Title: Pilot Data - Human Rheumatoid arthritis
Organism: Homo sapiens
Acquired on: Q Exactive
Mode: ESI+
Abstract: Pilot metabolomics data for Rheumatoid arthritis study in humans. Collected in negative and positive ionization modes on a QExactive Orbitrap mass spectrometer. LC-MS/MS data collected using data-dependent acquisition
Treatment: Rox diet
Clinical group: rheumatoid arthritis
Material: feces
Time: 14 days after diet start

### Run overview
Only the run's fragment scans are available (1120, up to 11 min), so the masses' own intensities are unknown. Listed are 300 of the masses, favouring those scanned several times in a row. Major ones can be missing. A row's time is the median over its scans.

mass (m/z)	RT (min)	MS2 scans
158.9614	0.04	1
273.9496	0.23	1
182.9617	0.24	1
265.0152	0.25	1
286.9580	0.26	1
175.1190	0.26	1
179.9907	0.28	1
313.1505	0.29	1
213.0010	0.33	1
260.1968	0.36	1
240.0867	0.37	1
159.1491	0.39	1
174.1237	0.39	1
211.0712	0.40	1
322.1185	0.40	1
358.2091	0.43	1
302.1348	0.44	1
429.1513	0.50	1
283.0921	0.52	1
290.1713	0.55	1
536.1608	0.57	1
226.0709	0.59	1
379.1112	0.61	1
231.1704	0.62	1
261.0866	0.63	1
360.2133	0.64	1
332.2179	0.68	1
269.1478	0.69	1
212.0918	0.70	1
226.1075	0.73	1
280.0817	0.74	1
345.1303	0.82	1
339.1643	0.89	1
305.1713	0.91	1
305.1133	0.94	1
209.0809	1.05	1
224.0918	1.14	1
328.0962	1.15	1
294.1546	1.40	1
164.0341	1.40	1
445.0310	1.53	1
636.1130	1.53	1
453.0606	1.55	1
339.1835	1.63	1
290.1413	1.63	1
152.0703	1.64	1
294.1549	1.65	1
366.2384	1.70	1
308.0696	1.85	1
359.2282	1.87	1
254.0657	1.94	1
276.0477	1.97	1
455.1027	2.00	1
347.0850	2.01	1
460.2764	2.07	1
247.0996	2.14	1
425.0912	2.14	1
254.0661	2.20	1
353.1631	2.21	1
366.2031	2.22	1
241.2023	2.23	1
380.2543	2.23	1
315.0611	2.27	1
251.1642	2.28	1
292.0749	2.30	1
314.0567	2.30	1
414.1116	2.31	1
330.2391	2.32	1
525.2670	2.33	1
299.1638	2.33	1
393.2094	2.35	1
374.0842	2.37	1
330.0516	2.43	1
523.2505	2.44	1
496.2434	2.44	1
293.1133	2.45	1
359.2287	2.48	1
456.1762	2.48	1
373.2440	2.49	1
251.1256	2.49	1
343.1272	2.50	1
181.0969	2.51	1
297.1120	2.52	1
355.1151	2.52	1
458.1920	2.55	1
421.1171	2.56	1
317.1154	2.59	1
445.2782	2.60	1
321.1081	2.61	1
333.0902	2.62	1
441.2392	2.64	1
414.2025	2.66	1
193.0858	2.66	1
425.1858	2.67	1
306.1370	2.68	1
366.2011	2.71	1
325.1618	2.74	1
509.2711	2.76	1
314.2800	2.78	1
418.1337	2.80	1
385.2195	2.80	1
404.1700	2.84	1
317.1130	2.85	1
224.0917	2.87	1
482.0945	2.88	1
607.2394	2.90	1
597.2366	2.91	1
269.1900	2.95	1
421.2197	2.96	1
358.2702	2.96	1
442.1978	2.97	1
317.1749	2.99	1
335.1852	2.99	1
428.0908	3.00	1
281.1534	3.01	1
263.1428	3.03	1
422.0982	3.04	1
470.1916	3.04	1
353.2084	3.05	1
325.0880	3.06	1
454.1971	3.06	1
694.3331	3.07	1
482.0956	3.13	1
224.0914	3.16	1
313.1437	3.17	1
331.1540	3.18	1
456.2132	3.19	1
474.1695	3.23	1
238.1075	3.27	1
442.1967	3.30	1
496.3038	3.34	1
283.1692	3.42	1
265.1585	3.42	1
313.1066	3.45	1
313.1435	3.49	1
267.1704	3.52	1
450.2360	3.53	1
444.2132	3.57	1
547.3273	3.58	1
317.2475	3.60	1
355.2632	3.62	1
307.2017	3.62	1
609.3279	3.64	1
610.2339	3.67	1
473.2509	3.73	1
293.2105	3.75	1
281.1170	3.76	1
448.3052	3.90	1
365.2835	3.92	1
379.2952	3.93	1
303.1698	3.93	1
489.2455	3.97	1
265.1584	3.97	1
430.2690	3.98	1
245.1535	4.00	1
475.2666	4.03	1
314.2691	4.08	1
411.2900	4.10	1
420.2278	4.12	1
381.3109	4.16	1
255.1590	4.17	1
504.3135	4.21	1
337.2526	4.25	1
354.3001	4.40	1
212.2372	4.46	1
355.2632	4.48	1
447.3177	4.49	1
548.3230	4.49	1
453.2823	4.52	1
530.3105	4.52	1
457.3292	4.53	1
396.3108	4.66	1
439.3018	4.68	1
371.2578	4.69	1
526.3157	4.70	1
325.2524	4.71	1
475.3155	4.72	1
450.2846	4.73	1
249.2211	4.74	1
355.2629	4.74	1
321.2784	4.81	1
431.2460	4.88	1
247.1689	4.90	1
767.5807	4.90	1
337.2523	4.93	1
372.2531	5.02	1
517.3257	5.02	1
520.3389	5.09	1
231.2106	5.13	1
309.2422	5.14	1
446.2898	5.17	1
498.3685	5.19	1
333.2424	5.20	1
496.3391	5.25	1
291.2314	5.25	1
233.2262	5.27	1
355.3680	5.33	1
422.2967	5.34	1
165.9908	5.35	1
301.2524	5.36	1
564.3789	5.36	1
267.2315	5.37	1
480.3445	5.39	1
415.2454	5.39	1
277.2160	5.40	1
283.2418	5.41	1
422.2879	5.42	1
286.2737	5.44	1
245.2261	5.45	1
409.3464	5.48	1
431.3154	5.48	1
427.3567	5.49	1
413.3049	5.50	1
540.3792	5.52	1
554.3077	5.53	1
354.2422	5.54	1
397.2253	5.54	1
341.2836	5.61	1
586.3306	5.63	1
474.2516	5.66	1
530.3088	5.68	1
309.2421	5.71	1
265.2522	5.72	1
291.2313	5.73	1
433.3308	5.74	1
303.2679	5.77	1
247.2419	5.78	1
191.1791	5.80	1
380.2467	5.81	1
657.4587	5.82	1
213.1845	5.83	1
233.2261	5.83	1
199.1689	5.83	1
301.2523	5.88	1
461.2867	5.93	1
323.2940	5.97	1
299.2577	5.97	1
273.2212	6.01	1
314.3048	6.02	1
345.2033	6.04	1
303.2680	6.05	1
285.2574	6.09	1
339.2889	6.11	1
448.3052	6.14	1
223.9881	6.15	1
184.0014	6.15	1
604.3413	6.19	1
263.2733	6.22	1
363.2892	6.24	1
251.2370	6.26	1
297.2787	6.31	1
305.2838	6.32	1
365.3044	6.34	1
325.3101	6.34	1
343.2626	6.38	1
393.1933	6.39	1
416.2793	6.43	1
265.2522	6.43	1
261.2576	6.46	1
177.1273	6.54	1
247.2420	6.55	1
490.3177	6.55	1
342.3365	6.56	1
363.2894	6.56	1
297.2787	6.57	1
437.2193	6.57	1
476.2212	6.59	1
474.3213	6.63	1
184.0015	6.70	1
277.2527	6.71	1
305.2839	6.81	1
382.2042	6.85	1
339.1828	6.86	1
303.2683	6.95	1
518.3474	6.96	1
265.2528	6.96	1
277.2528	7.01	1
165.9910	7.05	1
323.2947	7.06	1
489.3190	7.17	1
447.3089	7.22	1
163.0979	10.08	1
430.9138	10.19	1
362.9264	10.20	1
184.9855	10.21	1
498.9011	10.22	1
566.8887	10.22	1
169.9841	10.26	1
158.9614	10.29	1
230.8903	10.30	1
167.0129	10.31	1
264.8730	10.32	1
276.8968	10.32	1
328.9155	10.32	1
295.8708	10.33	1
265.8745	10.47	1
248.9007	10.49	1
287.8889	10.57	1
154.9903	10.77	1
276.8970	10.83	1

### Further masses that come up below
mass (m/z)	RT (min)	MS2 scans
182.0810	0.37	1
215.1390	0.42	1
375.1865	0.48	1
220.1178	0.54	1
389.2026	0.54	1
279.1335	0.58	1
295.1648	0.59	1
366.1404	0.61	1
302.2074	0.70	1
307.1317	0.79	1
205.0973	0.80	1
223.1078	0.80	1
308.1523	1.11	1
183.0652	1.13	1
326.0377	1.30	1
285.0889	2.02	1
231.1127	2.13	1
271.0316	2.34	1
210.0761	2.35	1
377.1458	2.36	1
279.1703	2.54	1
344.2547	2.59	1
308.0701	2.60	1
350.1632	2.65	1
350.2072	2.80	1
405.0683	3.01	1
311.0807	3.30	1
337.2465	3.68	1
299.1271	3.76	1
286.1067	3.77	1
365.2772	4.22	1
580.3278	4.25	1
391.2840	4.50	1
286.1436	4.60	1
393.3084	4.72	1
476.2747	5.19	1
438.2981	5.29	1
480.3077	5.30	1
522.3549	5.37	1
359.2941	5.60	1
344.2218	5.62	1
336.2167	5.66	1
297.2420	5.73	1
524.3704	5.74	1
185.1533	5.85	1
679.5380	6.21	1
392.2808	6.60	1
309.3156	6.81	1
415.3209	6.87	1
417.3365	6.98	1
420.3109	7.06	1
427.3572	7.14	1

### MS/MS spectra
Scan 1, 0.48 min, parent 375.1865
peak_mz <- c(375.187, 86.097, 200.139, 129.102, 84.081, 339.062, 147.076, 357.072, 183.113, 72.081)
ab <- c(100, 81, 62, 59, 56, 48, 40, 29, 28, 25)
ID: Tentatively Asp-Leu-Gln, CC(C)CC(NC(=O)C(N)CC(=O)O)C(=O)NC(CCC(N)=O)C(=O)O or a related isomer (C15H26N4O7, [M+H]+).

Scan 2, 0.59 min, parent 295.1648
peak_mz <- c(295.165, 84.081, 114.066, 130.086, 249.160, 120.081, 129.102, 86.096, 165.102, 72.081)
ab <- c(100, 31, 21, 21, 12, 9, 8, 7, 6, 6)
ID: [M+H]+ of C15H22N2O4; best candidate, uncertain: NCCCCC(NC(Cc1ccccc1)C(=O)O)C(=O)O.
Structure candidates for C15H22N2O4 [M+H]+, most likely first:
- 0.67 NCCCCC(NC(Cc1ccccc1)C(=O)O)C(=O)O
- 0.33 not listed

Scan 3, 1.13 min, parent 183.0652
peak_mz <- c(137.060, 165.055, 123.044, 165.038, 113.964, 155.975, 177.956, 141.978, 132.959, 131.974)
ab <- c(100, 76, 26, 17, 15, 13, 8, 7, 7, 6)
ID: [M+H]+ of C9H10O4; best candidate, uncertain: 3,5-Dihydroxyphenylpropionoic acid, O=C(O)CCc1cc(O)cc(O)c1.
Structure candidates for C9H10O4 [M+H]+, most likely first:
- 0.60 3,5-Dihydroxyphenylpropionoic acid, O=C(O)CCc1cc(O)cc(O)c1
- 0.40 not listed

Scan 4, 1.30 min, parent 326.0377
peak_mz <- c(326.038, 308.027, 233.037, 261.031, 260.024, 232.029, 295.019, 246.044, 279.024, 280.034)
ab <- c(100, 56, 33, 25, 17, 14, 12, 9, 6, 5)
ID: Likely Urothion, CSc1c(C(O)CO)sc2nc3nc(N)[nH]c(=O)c3nc12 (C11H11N5O3S2, [M+H]+). Class: Pteridines and derivatives.
Structure candidates for C11H11N5O3S2 [M+H]+, most likely first:
- 0.76 Urothion, CSc1c(C(O)CO)sc2nc3nc(N)[nH]c(=O)c3nc12
- 0.24 not listed

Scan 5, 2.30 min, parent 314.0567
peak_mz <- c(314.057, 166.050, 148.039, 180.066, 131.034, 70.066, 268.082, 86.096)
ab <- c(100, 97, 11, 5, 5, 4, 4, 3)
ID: Likely CC(=O)Nc1ccc(S(=O)(=O)Nc2ccccn2)cc1 (C13H13N3O3S, [M+Na]+). Class: Benzene and substituted derivatives. This ion alone may not settle the call.

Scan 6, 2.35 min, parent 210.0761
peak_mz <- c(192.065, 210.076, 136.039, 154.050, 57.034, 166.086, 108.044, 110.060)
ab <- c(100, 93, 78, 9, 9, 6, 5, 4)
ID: Likely 2-hydroxy-5-(propanoylamino)benzoic acid, CCC(=O)Nc1ccc(O)c(C(=O)O)c1 (C10H11NO4, [M+H]+). Class: Benzene and substituted derivatives.
Structure candidates for C10H11NO4 [M+H]+, most likely first:
- 0.75 2-hydroxy-5-(propanoylamino)benzoic acid, CCC(=O)Nc1ccc(O)c(C(=O)O)c1
- 0.05 5-amino-2-hydroxy-3-propanoylbenzoic acid, CCC(=O)c1cc(N)cc(C(=O)O)c1O
- 0.20 not listed

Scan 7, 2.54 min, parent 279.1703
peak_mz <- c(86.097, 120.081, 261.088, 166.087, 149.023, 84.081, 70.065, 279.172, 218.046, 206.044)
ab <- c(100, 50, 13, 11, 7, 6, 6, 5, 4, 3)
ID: Tentatively H-Leu-Phe-OH, CC(C)CC(N)C(=O)NC(Cc1ccccc1)C(=O)O or a related isomer (C15H22N2O3, [M+H]+). Class: Carboxylic acids and derivatives.

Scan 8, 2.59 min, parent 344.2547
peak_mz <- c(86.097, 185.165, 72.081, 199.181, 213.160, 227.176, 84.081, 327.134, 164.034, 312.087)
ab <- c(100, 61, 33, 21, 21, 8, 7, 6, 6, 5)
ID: Tentatively Val-Leu-Ile, CCC(C)C(NC(=O)C(CC(C)C)NC(=O)C(N)C(C)C)C(=O)O or a related isomer (C17H33N3O4, [M+H]+). Class: Polypeptides.

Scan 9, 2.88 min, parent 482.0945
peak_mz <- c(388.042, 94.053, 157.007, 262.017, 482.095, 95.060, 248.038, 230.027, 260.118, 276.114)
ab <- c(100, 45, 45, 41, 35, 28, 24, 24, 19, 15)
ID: Tentatively O=S(=O)(Nc1ccccn1)c1ccc(Nc2ccc(S(=O)(=O)Nc3ccccn3)cc2)cc1 or a related isomer (C22H19N5O4S2, [M+H]+). Class: Benzene and substituted derivatives.
Structure candidates for C22H19N5O4S2 [M+H]+, most likely first:
- 0.40 O=S(=O)(Nc1ccccn1)c1ccc(Nc2ccc(S(=O)(=O)Nc3ccccn3)cc2)cc1
- 0.60 not listed

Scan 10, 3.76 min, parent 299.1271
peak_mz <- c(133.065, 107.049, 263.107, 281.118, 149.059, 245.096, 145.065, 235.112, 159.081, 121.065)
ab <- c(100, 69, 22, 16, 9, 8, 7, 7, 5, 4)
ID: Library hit: Enterolactone; C18H18O4; [M+H]+; O=C1OCC(Cc2cccc(O)c2)C1Cc1cccc(O)c1. Belongs to Furanoid lignans.

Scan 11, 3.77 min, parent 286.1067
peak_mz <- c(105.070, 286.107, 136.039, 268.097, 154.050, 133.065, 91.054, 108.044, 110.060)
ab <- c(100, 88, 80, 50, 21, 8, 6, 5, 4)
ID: [M+H]+ of C16H15NO4; best candidate, uncertain: 2-hydroxy-5-(3-phenylpropanoylamino)benzoic acid, O=C(CCc1ccccc1)Nc1ccc(O)c(C(=O)O)c1. Class: Benzene and substituted derivatives.
Structure candidates for C16H15NO4 [M+H]+, most likely first:
- 0.68 2-hydroxy-5-(3-phenylpropanoylamino)benzoic acid, O=C(CCc1ccccc1)Nc1ccc(O)c(C(=O)O)c1
- 0.32 not listed

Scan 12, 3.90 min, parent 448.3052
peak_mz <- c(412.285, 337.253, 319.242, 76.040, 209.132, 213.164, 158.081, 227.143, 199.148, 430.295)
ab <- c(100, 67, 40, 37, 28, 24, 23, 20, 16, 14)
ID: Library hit: glycocholic acid; C26H43NO6; [M+H-H2O]+; CC(CCC(=O)NCC(=O)O)C1CCC2C3C(O)CC4CC(O)CCC4(C)C3CC(O)C12C. Belongs to Lipids and lipid-like molecules > Steroids and steroid derivatives.

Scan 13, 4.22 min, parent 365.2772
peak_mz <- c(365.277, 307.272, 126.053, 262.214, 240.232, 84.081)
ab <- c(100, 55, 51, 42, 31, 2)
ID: [M+Na]+ of C19H38N2O3: Lauramidopropyl betaine, CCCCCCCCCCCC(=O)NCCC[N+](C)(C)CC(=O)[O-], or an isomer much like it. Class: Carboxylic acids and derivatives.

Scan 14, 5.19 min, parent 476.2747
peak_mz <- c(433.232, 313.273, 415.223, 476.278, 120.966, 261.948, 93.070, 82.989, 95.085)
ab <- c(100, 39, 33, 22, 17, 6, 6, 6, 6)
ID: A weak lead: LPE 16:0, C21H44NO7P, [M+Na]+.

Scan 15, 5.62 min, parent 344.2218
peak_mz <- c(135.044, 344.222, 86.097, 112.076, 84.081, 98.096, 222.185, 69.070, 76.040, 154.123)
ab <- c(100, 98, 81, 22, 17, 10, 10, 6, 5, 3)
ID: Neutral formula C21H29NO3 ([M+H]+); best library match Piperolein B, SMILES O=C(CCCCCCC=Cc1ccc2c(c1)OCO2)N1CCCCC1. (Benzodioxoles)

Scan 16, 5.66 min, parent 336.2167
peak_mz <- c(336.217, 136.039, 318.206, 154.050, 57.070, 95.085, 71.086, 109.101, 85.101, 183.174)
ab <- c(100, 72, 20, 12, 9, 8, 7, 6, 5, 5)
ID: Tentatively 5-(dodecanoylamino)-2-hydroxybenzoic acid, CCCCCCCCCCCC(=O)Nc1ccc(O)c(C(=O)O)c1 or a related isomer (C19H29NO4, [M+H]+). Class: Benzene and substituted derivatives.

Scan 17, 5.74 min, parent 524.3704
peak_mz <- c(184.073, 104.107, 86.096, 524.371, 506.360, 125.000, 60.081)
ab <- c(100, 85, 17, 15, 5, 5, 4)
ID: Fragments are those of a lysophosphatidylcholine. Mass fits LPC 18:0, C26H54NO7P, as [M+H]+. Branching and the place of the chain on the backbone are not determined.

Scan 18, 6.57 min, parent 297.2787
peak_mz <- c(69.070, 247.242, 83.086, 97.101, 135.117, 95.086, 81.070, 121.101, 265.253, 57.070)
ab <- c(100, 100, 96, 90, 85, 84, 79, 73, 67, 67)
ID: A weak lead: FA 18:1 methyl ester, C19H36O2, [M+H]+.

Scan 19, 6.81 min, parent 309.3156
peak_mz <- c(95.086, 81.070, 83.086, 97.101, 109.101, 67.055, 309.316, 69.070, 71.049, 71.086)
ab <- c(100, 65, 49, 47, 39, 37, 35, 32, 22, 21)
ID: A weak lead: FOH 21:2, C21H40O, [M+H]+.

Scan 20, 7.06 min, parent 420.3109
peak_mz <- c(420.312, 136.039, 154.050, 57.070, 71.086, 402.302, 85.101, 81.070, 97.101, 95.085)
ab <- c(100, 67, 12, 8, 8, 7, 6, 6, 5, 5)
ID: Likely 2-hydroxy-5-(octadecanoylamino)benzoic acid, CCCCCCCCCCCCCCCCCC(=O)Nc1ccc(O)c(C(=O)O)c1 or a close isomer (C25H41NO4, [M+H]+). Class: Benzene and substituted derivatives.

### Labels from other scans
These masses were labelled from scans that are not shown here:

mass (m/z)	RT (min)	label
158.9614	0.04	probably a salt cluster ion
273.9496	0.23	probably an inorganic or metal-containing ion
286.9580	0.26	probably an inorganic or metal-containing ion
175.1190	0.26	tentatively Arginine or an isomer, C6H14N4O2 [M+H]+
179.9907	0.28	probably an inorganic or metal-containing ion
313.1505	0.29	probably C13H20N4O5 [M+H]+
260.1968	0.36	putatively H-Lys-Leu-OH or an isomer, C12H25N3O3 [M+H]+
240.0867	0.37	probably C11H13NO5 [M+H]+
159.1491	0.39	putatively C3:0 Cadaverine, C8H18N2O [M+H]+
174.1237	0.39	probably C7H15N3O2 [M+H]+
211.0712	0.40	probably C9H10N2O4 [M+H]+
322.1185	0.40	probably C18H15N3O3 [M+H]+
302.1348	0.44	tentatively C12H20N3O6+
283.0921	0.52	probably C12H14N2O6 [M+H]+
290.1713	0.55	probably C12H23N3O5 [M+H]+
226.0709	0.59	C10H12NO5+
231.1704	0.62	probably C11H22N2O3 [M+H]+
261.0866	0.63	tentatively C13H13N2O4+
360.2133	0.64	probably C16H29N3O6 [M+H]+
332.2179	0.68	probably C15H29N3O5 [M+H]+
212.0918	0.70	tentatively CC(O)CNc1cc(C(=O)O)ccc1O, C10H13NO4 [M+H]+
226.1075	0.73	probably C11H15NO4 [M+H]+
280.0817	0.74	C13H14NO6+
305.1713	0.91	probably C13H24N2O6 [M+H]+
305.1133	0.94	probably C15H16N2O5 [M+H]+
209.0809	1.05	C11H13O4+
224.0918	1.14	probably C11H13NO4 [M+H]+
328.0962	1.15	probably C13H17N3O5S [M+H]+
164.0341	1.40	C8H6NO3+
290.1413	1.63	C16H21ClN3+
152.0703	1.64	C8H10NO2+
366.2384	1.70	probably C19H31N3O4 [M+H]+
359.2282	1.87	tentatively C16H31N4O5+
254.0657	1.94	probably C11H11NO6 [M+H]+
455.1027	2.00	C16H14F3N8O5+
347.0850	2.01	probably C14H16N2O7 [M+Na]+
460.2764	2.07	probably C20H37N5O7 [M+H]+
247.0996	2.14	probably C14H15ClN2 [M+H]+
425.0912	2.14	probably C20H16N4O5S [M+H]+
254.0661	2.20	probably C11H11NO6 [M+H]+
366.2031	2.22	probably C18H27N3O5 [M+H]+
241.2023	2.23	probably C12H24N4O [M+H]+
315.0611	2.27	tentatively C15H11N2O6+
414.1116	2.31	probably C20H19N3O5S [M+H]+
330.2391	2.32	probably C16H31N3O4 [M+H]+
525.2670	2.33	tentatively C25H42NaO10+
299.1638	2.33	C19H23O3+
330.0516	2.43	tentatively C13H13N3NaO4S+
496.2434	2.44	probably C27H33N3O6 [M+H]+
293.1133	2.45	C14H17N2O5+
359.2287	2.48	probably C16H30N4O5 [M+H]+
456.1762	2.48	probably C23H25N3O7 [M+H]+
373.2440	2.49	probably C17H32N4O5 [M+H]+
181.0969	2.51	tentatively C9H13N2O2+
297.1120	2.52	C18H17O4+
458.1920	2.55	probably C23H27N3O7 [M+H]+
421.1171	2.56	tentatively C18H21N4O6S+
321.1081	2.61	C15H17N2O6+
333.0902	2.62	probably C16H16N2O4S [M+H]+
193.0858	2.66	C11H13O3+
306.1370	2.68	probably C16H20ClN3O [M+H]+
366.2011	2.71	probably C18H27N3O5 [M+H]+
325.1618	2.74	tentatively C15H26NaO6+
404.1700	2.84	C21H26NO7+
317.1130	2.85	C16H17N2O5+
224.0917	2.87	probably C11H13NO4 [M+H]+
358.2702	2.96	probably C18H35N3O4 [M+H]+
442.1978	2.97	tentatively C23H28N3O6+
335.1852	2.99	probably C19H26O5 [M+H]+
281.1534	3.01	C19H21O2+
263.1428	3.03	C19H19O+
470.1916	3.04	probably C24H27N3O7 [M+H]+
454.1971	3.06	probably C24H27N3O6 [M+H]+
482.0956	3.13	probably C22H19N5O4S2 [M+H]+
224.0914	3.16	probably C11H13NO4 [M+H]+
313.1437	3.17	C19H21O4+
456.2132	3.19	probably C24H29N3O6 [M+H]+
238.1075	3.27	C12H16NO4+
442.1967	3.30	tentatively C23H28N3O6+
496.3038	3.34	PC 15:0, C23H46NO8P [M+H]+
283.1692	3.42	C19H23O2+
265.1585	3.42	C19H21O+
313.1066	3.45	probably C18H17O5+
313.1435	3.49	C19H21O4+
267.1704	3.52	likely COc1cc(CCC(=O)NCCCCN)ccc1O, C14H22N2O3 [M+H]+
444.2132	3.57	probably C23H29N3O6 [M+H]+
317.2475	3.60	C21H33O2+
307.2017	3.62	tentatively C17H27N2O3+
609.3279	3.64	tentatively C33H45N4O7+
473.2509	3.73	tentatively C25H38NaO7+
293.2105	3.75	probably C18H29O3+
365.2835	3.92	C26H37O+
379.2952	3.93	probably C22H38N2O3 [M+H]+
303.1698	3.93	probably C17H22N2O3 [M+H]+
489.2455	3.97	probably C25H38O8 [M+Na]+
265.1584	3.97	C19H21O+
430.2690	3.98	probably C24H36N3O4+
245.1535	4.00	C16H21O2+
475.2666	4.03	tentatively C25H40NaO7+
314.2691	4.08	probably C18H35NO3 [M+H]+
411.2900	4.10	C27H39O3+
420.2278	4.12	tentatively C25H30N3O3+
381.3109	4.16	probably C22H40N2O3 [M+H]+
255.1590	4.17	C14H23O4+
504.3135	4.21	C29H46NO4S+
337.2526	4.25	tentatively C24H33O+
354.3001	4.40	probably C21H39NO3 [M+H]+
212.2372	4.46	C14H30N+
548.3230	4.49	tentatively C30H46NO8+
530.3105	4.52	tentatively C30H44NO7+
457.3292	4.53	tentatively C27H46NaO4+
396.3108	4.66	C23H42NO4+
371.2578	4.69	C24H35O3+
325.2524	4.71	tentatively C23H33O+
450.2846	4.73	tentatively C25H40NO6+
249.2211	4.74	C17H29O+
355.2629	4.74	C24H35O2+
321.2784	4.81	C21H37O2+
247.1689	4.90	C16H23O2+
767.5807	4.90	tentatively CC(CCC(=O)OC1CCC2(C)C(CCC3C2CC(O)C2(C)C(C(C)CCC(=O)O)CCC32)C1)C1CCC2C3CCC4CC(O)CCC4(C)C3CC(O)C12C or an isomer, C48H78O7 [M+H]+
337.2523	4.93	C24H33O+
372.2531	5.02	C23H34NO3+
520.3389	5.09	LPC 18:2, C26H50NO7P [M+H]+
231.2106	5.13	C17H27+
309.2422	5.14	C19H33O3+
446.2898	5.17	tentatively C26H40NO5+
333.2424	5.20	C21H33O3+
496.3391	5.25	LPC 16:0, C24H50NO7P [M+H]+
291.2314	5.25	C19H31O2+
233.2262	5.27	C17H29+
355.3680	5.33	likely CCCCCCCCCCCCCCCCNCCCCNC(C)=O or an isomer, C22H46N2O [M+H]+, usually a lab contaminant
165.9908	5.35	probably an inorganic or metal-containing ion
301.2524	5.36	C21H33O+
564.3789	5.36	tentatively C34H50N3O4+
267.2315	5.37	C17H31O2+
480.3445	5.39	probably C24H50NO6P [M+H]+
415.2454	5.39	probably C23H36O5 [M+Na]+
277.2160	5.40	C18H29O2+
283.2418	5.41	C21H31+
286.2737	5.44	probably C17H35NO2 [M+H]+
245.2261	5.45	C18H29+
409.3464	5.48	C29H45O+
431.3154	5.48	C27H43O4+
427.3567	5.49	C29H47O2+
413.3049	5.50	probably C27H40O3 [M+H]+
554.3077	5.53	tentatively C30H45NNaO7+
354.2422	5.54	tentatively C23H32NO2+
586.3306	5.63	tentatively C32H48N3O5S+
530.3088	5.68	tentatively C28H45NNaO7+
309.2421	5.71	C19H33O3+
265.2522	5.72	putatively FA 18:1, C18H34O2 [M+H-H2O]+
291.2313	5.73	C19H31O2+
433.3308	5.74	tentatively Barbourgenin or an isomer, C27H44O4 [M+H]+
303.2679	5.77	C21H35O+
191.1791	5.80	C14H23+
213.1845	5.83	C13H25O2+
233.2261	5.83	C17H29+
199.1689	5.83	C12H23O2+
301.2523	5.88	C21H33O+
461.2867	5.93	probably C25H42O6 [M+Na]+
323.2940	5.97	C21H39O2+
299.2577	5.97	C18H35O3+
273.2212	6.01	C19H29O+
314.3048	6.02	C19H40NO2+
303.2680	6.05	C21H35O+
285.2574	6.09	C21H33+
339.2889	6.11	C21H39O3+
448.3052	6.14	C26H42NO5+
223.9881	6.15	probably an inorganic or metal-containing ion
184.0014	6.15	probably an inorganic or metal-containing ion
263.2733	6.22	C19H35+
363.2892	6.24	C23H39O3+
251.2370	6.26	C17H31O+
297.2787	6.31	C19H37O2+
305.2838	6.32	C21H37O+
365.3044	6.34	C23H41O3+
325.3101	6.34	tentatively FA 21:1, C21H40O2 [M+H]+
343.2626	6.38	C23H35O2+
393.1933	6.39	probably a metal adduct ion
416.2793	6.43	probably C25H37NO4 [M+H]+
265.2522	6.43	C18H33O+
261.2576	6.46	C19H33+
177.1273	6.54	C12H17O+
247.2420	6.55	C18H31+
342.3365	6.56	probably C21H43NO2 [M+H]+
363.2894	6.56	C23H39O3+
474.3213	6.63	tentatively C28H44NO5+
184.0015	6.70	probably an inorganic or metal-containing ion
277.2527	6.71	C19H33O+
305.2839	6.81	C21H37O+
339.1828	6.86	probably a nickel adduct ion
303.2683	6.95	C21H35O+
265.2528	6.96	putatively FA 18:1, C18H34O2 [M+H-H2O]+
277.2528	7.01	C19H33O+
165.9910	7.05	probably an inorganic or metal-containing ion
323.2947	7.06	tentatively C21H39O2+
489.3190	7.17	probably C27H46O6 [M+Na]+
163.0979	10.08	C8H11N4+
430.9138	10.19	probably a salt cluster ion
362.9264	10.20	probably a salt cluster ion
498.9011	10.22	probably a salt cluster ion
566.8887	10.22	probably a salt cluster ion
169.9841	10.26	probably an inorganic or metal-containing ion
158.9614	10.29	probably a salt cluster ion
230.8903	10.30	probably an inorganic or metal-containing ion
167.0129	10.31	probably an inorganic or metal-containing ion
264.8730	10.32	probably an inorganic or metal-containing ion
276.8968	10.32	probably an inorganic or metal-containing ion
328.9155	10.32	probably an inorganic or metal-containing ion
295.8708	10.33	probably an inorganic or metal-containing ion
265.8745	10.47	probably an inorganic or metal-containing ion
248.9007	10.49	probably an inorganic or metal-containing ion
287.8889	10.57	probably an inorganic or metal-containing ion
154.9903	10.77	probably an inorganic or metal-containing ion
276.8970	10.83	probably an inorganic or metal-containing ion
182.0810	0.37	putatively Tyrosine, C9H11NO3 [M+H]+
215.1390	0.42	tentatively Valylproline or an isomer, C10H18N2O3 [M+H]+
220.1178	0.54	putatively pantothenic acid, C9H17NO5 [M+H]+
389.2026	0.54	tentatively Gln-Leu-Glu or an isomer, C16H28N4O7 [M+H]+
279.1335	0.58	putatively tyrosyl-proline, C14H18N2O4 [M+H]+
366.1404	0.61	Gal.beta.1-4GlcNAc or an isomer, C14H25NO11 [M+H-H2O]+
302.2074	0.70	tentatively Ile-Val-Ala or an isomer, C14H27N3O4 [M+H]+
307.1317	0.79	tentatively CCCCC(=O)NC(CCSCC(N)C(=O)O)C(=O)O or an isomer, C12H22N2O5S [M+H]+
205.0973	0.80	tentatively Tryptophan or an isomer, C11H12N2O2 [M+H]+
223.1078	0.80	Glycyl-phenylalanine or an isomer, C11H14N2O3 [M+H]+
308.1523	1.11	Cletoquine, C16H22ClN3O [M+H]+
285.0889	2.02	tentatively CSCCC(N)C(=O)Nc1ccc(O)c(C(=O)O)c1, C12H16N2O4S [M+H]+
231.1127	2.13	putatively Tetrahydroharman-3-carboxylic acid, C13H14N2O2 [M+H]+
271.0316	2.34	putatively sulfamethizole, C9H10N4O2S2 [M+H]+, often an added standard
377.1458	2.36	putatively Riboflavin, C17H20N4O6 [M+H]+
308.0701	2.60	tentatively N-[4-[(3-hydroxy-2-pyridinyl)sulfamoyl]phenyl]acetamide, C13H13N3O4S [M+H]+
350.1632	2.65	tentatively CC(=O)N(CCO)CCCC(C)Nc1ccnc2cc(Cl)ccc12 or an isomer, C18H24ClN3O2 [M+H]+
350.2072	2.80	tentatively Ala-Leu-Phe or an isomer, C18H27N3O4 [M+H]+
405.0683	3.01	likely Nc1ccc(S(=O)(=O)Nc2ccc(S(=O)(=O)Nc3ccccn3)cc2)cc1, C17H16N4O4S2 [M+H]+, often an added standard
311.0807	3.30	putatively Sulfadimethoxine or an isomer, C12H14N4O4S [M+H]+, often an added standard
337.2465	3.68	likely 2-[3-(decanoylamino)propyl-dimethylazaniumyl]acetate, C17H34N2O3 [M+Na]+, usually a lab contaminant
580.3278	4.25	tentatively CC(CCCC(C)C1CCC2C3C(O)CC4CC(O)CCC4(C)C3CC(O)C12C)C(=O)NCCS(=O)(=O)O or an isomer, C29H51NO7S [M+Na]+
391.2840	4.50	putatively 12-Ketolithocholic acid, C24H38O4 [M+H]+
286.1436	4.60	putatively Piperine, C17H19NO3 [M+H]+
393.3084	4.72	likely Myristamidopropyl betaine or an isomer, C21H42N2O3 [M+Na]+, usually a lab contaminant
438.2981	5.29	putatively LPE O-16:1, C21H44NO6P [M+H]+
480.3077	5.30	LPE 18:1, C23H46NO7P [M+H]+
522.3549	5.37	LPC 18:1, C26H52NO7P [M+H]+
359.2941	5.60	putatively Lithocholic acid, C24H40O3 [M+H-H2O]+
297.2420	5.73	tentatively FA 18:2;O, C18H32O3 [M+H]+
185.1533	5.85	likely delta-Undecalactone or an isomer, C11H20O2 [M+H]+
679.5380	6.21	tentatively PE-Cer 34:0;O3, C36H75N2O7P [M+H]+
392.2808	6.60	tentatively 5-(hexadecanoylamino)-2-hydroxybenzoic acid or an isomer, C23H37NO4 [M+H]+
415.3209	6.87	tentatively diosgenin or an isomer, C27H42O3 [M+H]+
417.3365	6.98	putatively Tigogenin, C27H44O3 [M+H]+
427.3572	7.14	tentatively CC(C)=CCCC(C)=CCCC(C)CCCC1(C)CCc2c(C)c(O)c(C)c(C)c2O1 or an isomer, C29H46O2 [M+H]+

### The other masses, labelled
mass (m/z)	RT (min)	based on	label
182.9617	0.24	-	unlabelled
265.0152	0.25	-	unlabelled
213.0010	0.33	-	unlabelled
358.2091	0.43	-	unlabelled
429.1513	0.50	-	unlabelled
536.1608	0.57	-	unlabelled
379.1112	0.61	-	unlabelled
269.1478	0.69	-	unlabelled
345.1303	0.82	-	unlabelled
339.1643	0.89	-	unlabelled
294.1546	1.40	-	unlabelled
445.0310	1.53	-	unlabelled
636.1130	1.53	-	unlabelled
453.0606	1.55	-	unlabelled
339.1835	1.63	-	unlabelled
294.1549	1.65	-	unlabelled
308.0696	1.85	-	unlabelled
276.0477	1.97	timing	probably [M+Na]+ of the molecule that gives 254.0657 (C11H11NO6)
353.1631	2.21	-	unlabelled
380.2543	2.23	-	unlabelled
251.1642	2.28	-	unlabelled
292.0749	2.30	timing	probably [M+H]+ of the molecule that gives 314.0567 (likely CC(=O)Nc1ccc(S(=O)(=O)Nc2ccccn2)cc1)
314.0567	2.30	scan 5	likely CC(=O)Nc1ccc(S(=O)(=O)Nc2ccccn2)cc1, C13H13N3O3S [M+Na]+
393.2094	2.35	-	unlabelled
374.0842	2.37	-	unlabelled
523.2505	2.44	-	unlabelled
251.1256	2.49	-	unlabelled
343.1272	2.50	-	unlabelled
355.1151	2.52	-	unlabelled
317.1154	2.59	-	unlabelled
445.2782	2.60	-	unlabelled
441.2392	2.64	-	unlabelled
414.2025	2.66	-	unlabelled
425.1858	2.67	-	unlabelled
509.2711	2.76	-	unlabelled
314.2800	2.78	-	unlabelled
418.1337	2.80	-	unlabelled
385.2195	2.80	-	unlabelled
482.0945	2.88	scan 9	tentatively O=S(=O)(Nc1ccccn1)c1ccc(Nc2ccc(S(=O)(=O)Nc3ccccn3)cc2)cc1 or an isomer, C22H19N5O4S2 [M+H]+, often an added standard
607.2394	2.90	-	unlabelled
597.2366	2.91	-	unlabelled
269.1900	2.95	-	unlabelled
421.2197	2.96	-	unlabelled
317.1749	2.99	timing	probably [M+H-H2O]+ of the molecule that gives 335.1852 (C19H26O5)
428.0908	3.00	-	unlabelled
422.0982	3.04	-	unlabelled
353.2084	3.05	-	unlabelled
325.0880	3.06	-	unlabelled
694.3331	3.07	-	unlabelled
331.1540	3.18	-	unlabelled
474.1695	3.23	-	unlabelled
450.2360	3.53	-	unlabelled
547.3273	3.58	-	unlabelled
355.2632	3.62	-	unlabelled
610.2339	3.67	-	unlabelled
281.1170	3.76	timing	probably [M+H-H2O]+ of the molecule that gives 299.1271 (putatively Enterolactone)
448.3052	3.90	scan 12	putatively glycocholic acid, C26H43NO6 [M+H-H2O]+
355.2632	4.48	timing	probably [M+H-2H2O]+ of the molecule that gives 391.2840 (putatively 12-Ketolithocholic acid)
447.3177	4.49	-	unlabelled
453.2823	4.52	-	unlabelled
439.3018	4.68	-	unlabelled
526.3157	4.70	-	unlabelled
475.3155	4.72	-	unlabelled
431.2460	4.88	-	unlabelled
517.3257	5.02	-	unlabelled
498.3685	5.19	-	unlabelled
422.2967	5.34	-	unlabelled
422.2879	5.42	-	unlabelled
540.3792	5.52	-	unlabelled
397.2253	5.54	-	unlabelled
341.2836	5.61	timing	probably [M+H-2H2O]+ of the molecule that gives 359.2941 (putatively Lithocholic acid)
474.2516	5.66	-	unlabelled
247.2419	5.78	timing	probably [M+H-2H2O]+ of the molecule that gives 265.2522 (putatively FA 18:1)
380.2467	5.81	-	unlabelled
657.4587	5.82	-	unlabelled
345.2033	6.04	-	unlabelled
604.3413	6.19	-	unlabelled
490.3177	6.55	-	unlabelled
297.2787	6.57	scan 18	tentatively FA 18:1 methyl ester, C19H36O2 [M+H]+
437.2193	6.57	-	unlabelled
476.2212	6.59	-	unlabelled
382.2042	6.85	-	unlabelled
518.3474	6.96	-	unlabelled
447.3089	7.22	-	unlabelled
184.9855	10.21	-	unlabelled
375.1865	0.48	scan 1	tentatively Asp-Leu-Gln or an isomer, C15H26N4O7 [M+H]+
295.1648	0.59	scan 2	tentatively NCCCCC(NC(Cc1ccccc1)C(=O)O)C(=O)O, C15H22N2O4 [M+H]+
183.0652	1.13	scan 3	tentatively 3,5-Dihydroxyphenylpropionoic acid, C9H10O4 [M+H]+
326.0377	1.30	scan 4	likely Urothion, C11H11N5O3S2 [M+H]+
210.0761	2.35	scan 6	likely 2-hydroxy-5-(propanoylamino)benzoic acid, C10H11NO4 [M+H]+
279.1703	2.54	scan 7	tentatively H-Leu-Phe-OH or an isomer, C15H22N2O3 [M+H]+
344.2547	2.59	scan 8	tentatively Val-Leu-Ile or an isomer, C17H33N3O4 [M+H]+
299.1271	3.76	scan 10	putatively Enterolactone, C18H18O4 [M+H]+
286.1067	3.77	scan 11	tentatively 2-hydroxy-5-(3-phenylpropanoylamino)benzoic acid, C16H15NO4 [M+H]+
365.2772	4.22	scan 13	Lauramidopropyl betaine or an isomer, C19H38N2O3 [M+Na]+, usually a lab contaminant
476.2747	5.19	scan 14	tentatively LPE 16:0, C21H44NO7P [M+Na]+
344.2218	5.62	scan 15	putatively Piperolein B, C21H29NO3 [M+H]+
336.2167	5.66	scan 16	tentatively 5-(dodecanoylamino)-2-hydroxybenzoic acid or an isomer, C19H29NO4 [M+H]+
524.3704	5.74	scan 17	LPC 18:0, C26H54NO7P [M+H]+
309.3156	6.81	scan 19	tentatively FOH 21:2, C21H40O [M+H]+
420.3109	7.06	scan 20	likely 2-hydroxy-5-(octadecanoylamino)benzoic acid or an isomer, C25H41NO4 [M+H]+

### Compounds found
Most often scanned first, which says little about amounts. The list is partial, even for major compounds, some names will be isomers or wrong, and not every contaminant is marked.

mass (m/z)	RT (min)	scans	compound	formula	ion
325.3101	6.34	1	tentatively FA 21:1	C21H40O2	[M+H]+
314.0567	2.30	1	likely CC(=O)Nc1ccc(S(=O)(=O)Nc2ccccn2)cc1	C13H13N3O3S	[M+Na]+
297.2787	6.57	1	tentatively FA 18:1 methyl ester	C19H36O2	[M+H]+
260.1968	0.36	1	putatively H-Lys-Leu-OH or an isomer	C12H25N3O3	[M+H]+
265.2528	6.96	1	putatively FA 18:1	C18H34O2	[M+H-H2O]+
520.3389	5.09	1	LPC 18:2	C26H50NO7P	[M+H]+
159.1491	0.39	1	putatively C3:0 Cadaverine	C8H18N2O	[M+H]+
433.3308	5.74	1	tentatively Barbourgenin or an isomer	C27H44O4	[M+H]+
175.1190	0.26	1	tentatively Arginine or an isomer	C6H14N4O2	[M+H]+
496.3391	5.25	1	LPC 16:0	C24H50NO7P	[M+H]+
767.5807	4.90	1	tentatively CC(CCC(=O)OC1CCC2(C)C(CCC3C2CC(O)C2(C)C(C(C)CCC(=O)O)CCC32)C1)C1CCC2C3CCC4CC(O)CCC4(C)C3CC(O)C12C or an isomer	C48H78O7	[M+H]+
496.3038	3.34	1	PC 15:0	C23H46NO8P	[M+H]+
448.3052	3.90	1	putatively glycocholic acid	C26H43NO6	[M+H-H2O]+
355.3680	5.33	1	likely CCCCCCCCCCCCCCCCNCCCCNC(C)=O or an isomer, usually a lab contaminant	C22H46N2O	[M+H]+
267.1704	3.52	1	likely COc1cc(CCC(=O)NCCCCN)ccc1O	C14H22N2O3	[M+H]+
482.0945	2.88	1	tentatively O=S(=O)(Nc1ccccn1)c1ccc(Nc2ccc(S(=O)(=O)Nc3ccccn3)cc2)cc1 or an isomer, often an added standard	C22H19N5O4S2	[M+H]+
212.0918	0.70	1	tentatively CC(O)CNc1cc(C(=O)O)ccc1O	C10H13NO4	[M+H]+
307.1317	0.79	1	tentatively CCCCC(=O)NC(CCSCC(N)C(=O)O)C(=O)O or an isomer	C12H22N2O5S	[M+H]+
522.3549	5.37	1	LPC 18:1	C26H52NO7P	[M+H]+
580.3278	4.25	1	tentatively CC(CCCC(C)C1CCC2C3C(O)CC4CC(O)CCC4(C)C3CC(O)C12C)C(=O)NCCS(=O)(=O)O or an isomer	C29H51NO7S	[M+Na]+
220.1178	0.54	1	putatively pantothenic acid	C9H17NO5	[M+H]+
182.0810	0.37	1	putatively Tyrosine	C9H11NO3	[M+H]+
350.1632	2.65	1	tentatively CC(=O)N(CCO)CCCC(C)Nc1ccnc2cc(Cl)ccc12 or an isomer	C18H24ClN3O2	[M+H]+
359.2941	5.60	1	putatively Lithocholic acid	C24H40O3	[M+H-H2O]+
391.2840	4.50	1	putatively 12-Ketolithocholic acid	C24H38O4	[M+H]+
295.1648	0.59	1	tentatively NCCCCC(NC(Cc1ccccc1)C(=O)O)C(=O)O	C15H22N2O4	[M+H]+
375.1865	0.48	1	tentatively Asp-Leu-Gln or an isomer	C15H26N4O7	[M+H]+
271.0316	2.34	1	putatively sulfamethizole, often an added standard	C9H10N4O2S2	[M+H]+
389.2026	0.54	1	tentatively Gln-Leu-Glu or an isomer	C16H28N4O7	[M+H]+
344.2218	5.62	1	putatively Piperolein B	C21H29NO3	[M+H]+
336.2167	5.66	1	tentatively 5-(dodecanoylamino)-2-hydroxybenzoic acid or an isomer	C19H29NO4	[M+H]+
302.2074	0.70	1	tentatively Ile-Val-Ala or an isomer	C14H27N3O4	[M+H]+
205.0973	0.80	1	tentatively Tryptophan or an isomer	C11H12N2O2	[M+H]+
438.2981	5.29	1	putatively LPE O-16:1	C21H44NO6P	[M+H]+
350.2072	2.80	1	tentatively Ala-Leu-Phe or an isomer	C18H27N3O4	[M+H]+
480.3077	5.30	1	LPE 18:1	C23H46NO7P	[M+H]+
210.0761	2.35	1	likely 2-hydroxy-5-(propanoylamino)benzoic acid	C10H11NO4	[M+H]+
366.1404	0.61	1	Gal.beta.1-4GlcNAc or an isomer	C14H25NO11	[M+H-H2O]+
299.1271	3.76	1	putatively Enterolactone	C18H18O4	[M+H]+
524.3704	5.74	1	LPC 18:0	C26H54NO7P	[M+H]+
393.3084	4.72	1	likely Myristamidopropyl betaine or an isomer, usually a lab contaminant	C21H42N2O3	[M+Na]+
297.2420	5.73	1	tentatively FA 18:2;O	C18H32O3	[M+H]+
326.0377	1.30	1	likely Urothion	C11H11N5O3S2	[M+H]+
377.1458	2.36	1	putatively Riboflavin	C17H20N4O6	[M+H]+
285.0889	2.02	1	tentatively CSCCC(N)C(=O)Nc1ccc(O)c(C(=O)O)c1	C12H16N2O4S	[M+H]+
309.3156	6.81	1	tentatively FOH 21:2	C21H40O	[M+H]+
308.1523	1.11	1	Cletoquine	C16H22ClN3O	[M+H]+
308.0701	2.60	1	tentatively N-[4-[(3-hydroxy-2-pyridinyl)sulfamoyl]phenyl]acetamide	C13H13N3O4S	[M+H]+
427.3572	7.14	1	tentatively CC(C)=CCCC(C)=CCCC(C)CCCC1(C)CCc2c(C)c(O)c(C)c(C)c2O1 or an isomer	C29H46O2	[M+H]+
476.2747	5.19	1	tentatively LPE 16:0	C21H44NO7P	[M+Na]+
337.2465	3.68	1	likely 2-[3-(decanoylamino)propyl-dimethylazaniumyl]acetate, usually a lab contaminant	C17H34N2O3	[M+Na]+
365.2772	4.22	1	Lauramidopropyl betaine or an isomer, usually a lab contaminant	C19H38N2O3	[M+Na]+
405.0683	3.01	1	likely Nc1ccc(S(=O)(=O)Nc2ccc(S(=O)(=O)Nc3ccccn3)cc2)cc1, often an added standard	C17H16N4O4S2	[M+H]+
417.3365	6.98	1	putatively Tigogenin	C27H44O3	[M+H]+
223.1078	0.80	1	Glycyl-phenylalanine or an isomer	C11H14N2O3	[M+H]+
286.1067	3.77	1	tentatively 2-hydroxy-5-(3-phenylpropanoylamino)benzoic acid	C16H15NO4	[M+H]+
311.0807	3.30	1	putatively Sulfadimethoxine or an isomer, often an added standard	C12H14N4O4S	[M+H]+
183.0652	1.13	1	tentatively 3,5-Dihydroxyphenylpropionoic acid	C9H10O4	[M+H]+
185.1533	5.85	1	likely delta-Undecalactone or an isomer	C11H20O2	[M+H]+
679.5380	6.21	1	tentatively PE-Cer 34:0;O3	C36H75N2O7P	[M+H]+
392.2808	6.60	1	tentatively 5-(hexadecanoylamino)-2-hydroxybenzoic acid or an isomer	C23H37NO4	[M+H]+
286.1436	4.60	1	putatively Piperine	C17H19NO3	[M+H]+
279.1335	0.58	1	putatively tyrosyl-proline	C14H18N2O4	[M+H]+
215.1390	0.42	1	tentatively Valylproline or an isomer	C10H18N2O3	[M+H]+
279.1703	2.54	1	tentatively H-Leu-Phe-OH or an isomer	C15H22N2O3	[M+H]+
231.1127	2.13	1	putatively Tetrahydroharman-3-carboxylic acid	C13H14N2O2	[M+H]+
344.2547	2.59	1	tentatively Val-Leu-Ile or an isomer	C17H33N3O4	[M+H]+
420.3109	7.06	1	likely 2-hydroxy-5-(octadecanoylamino)benzoic acid or an isomer	C25H41NO4	[M+H]+
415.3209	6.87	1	tentatively diosgenin or an isomer	C27H42O3	[M+H]+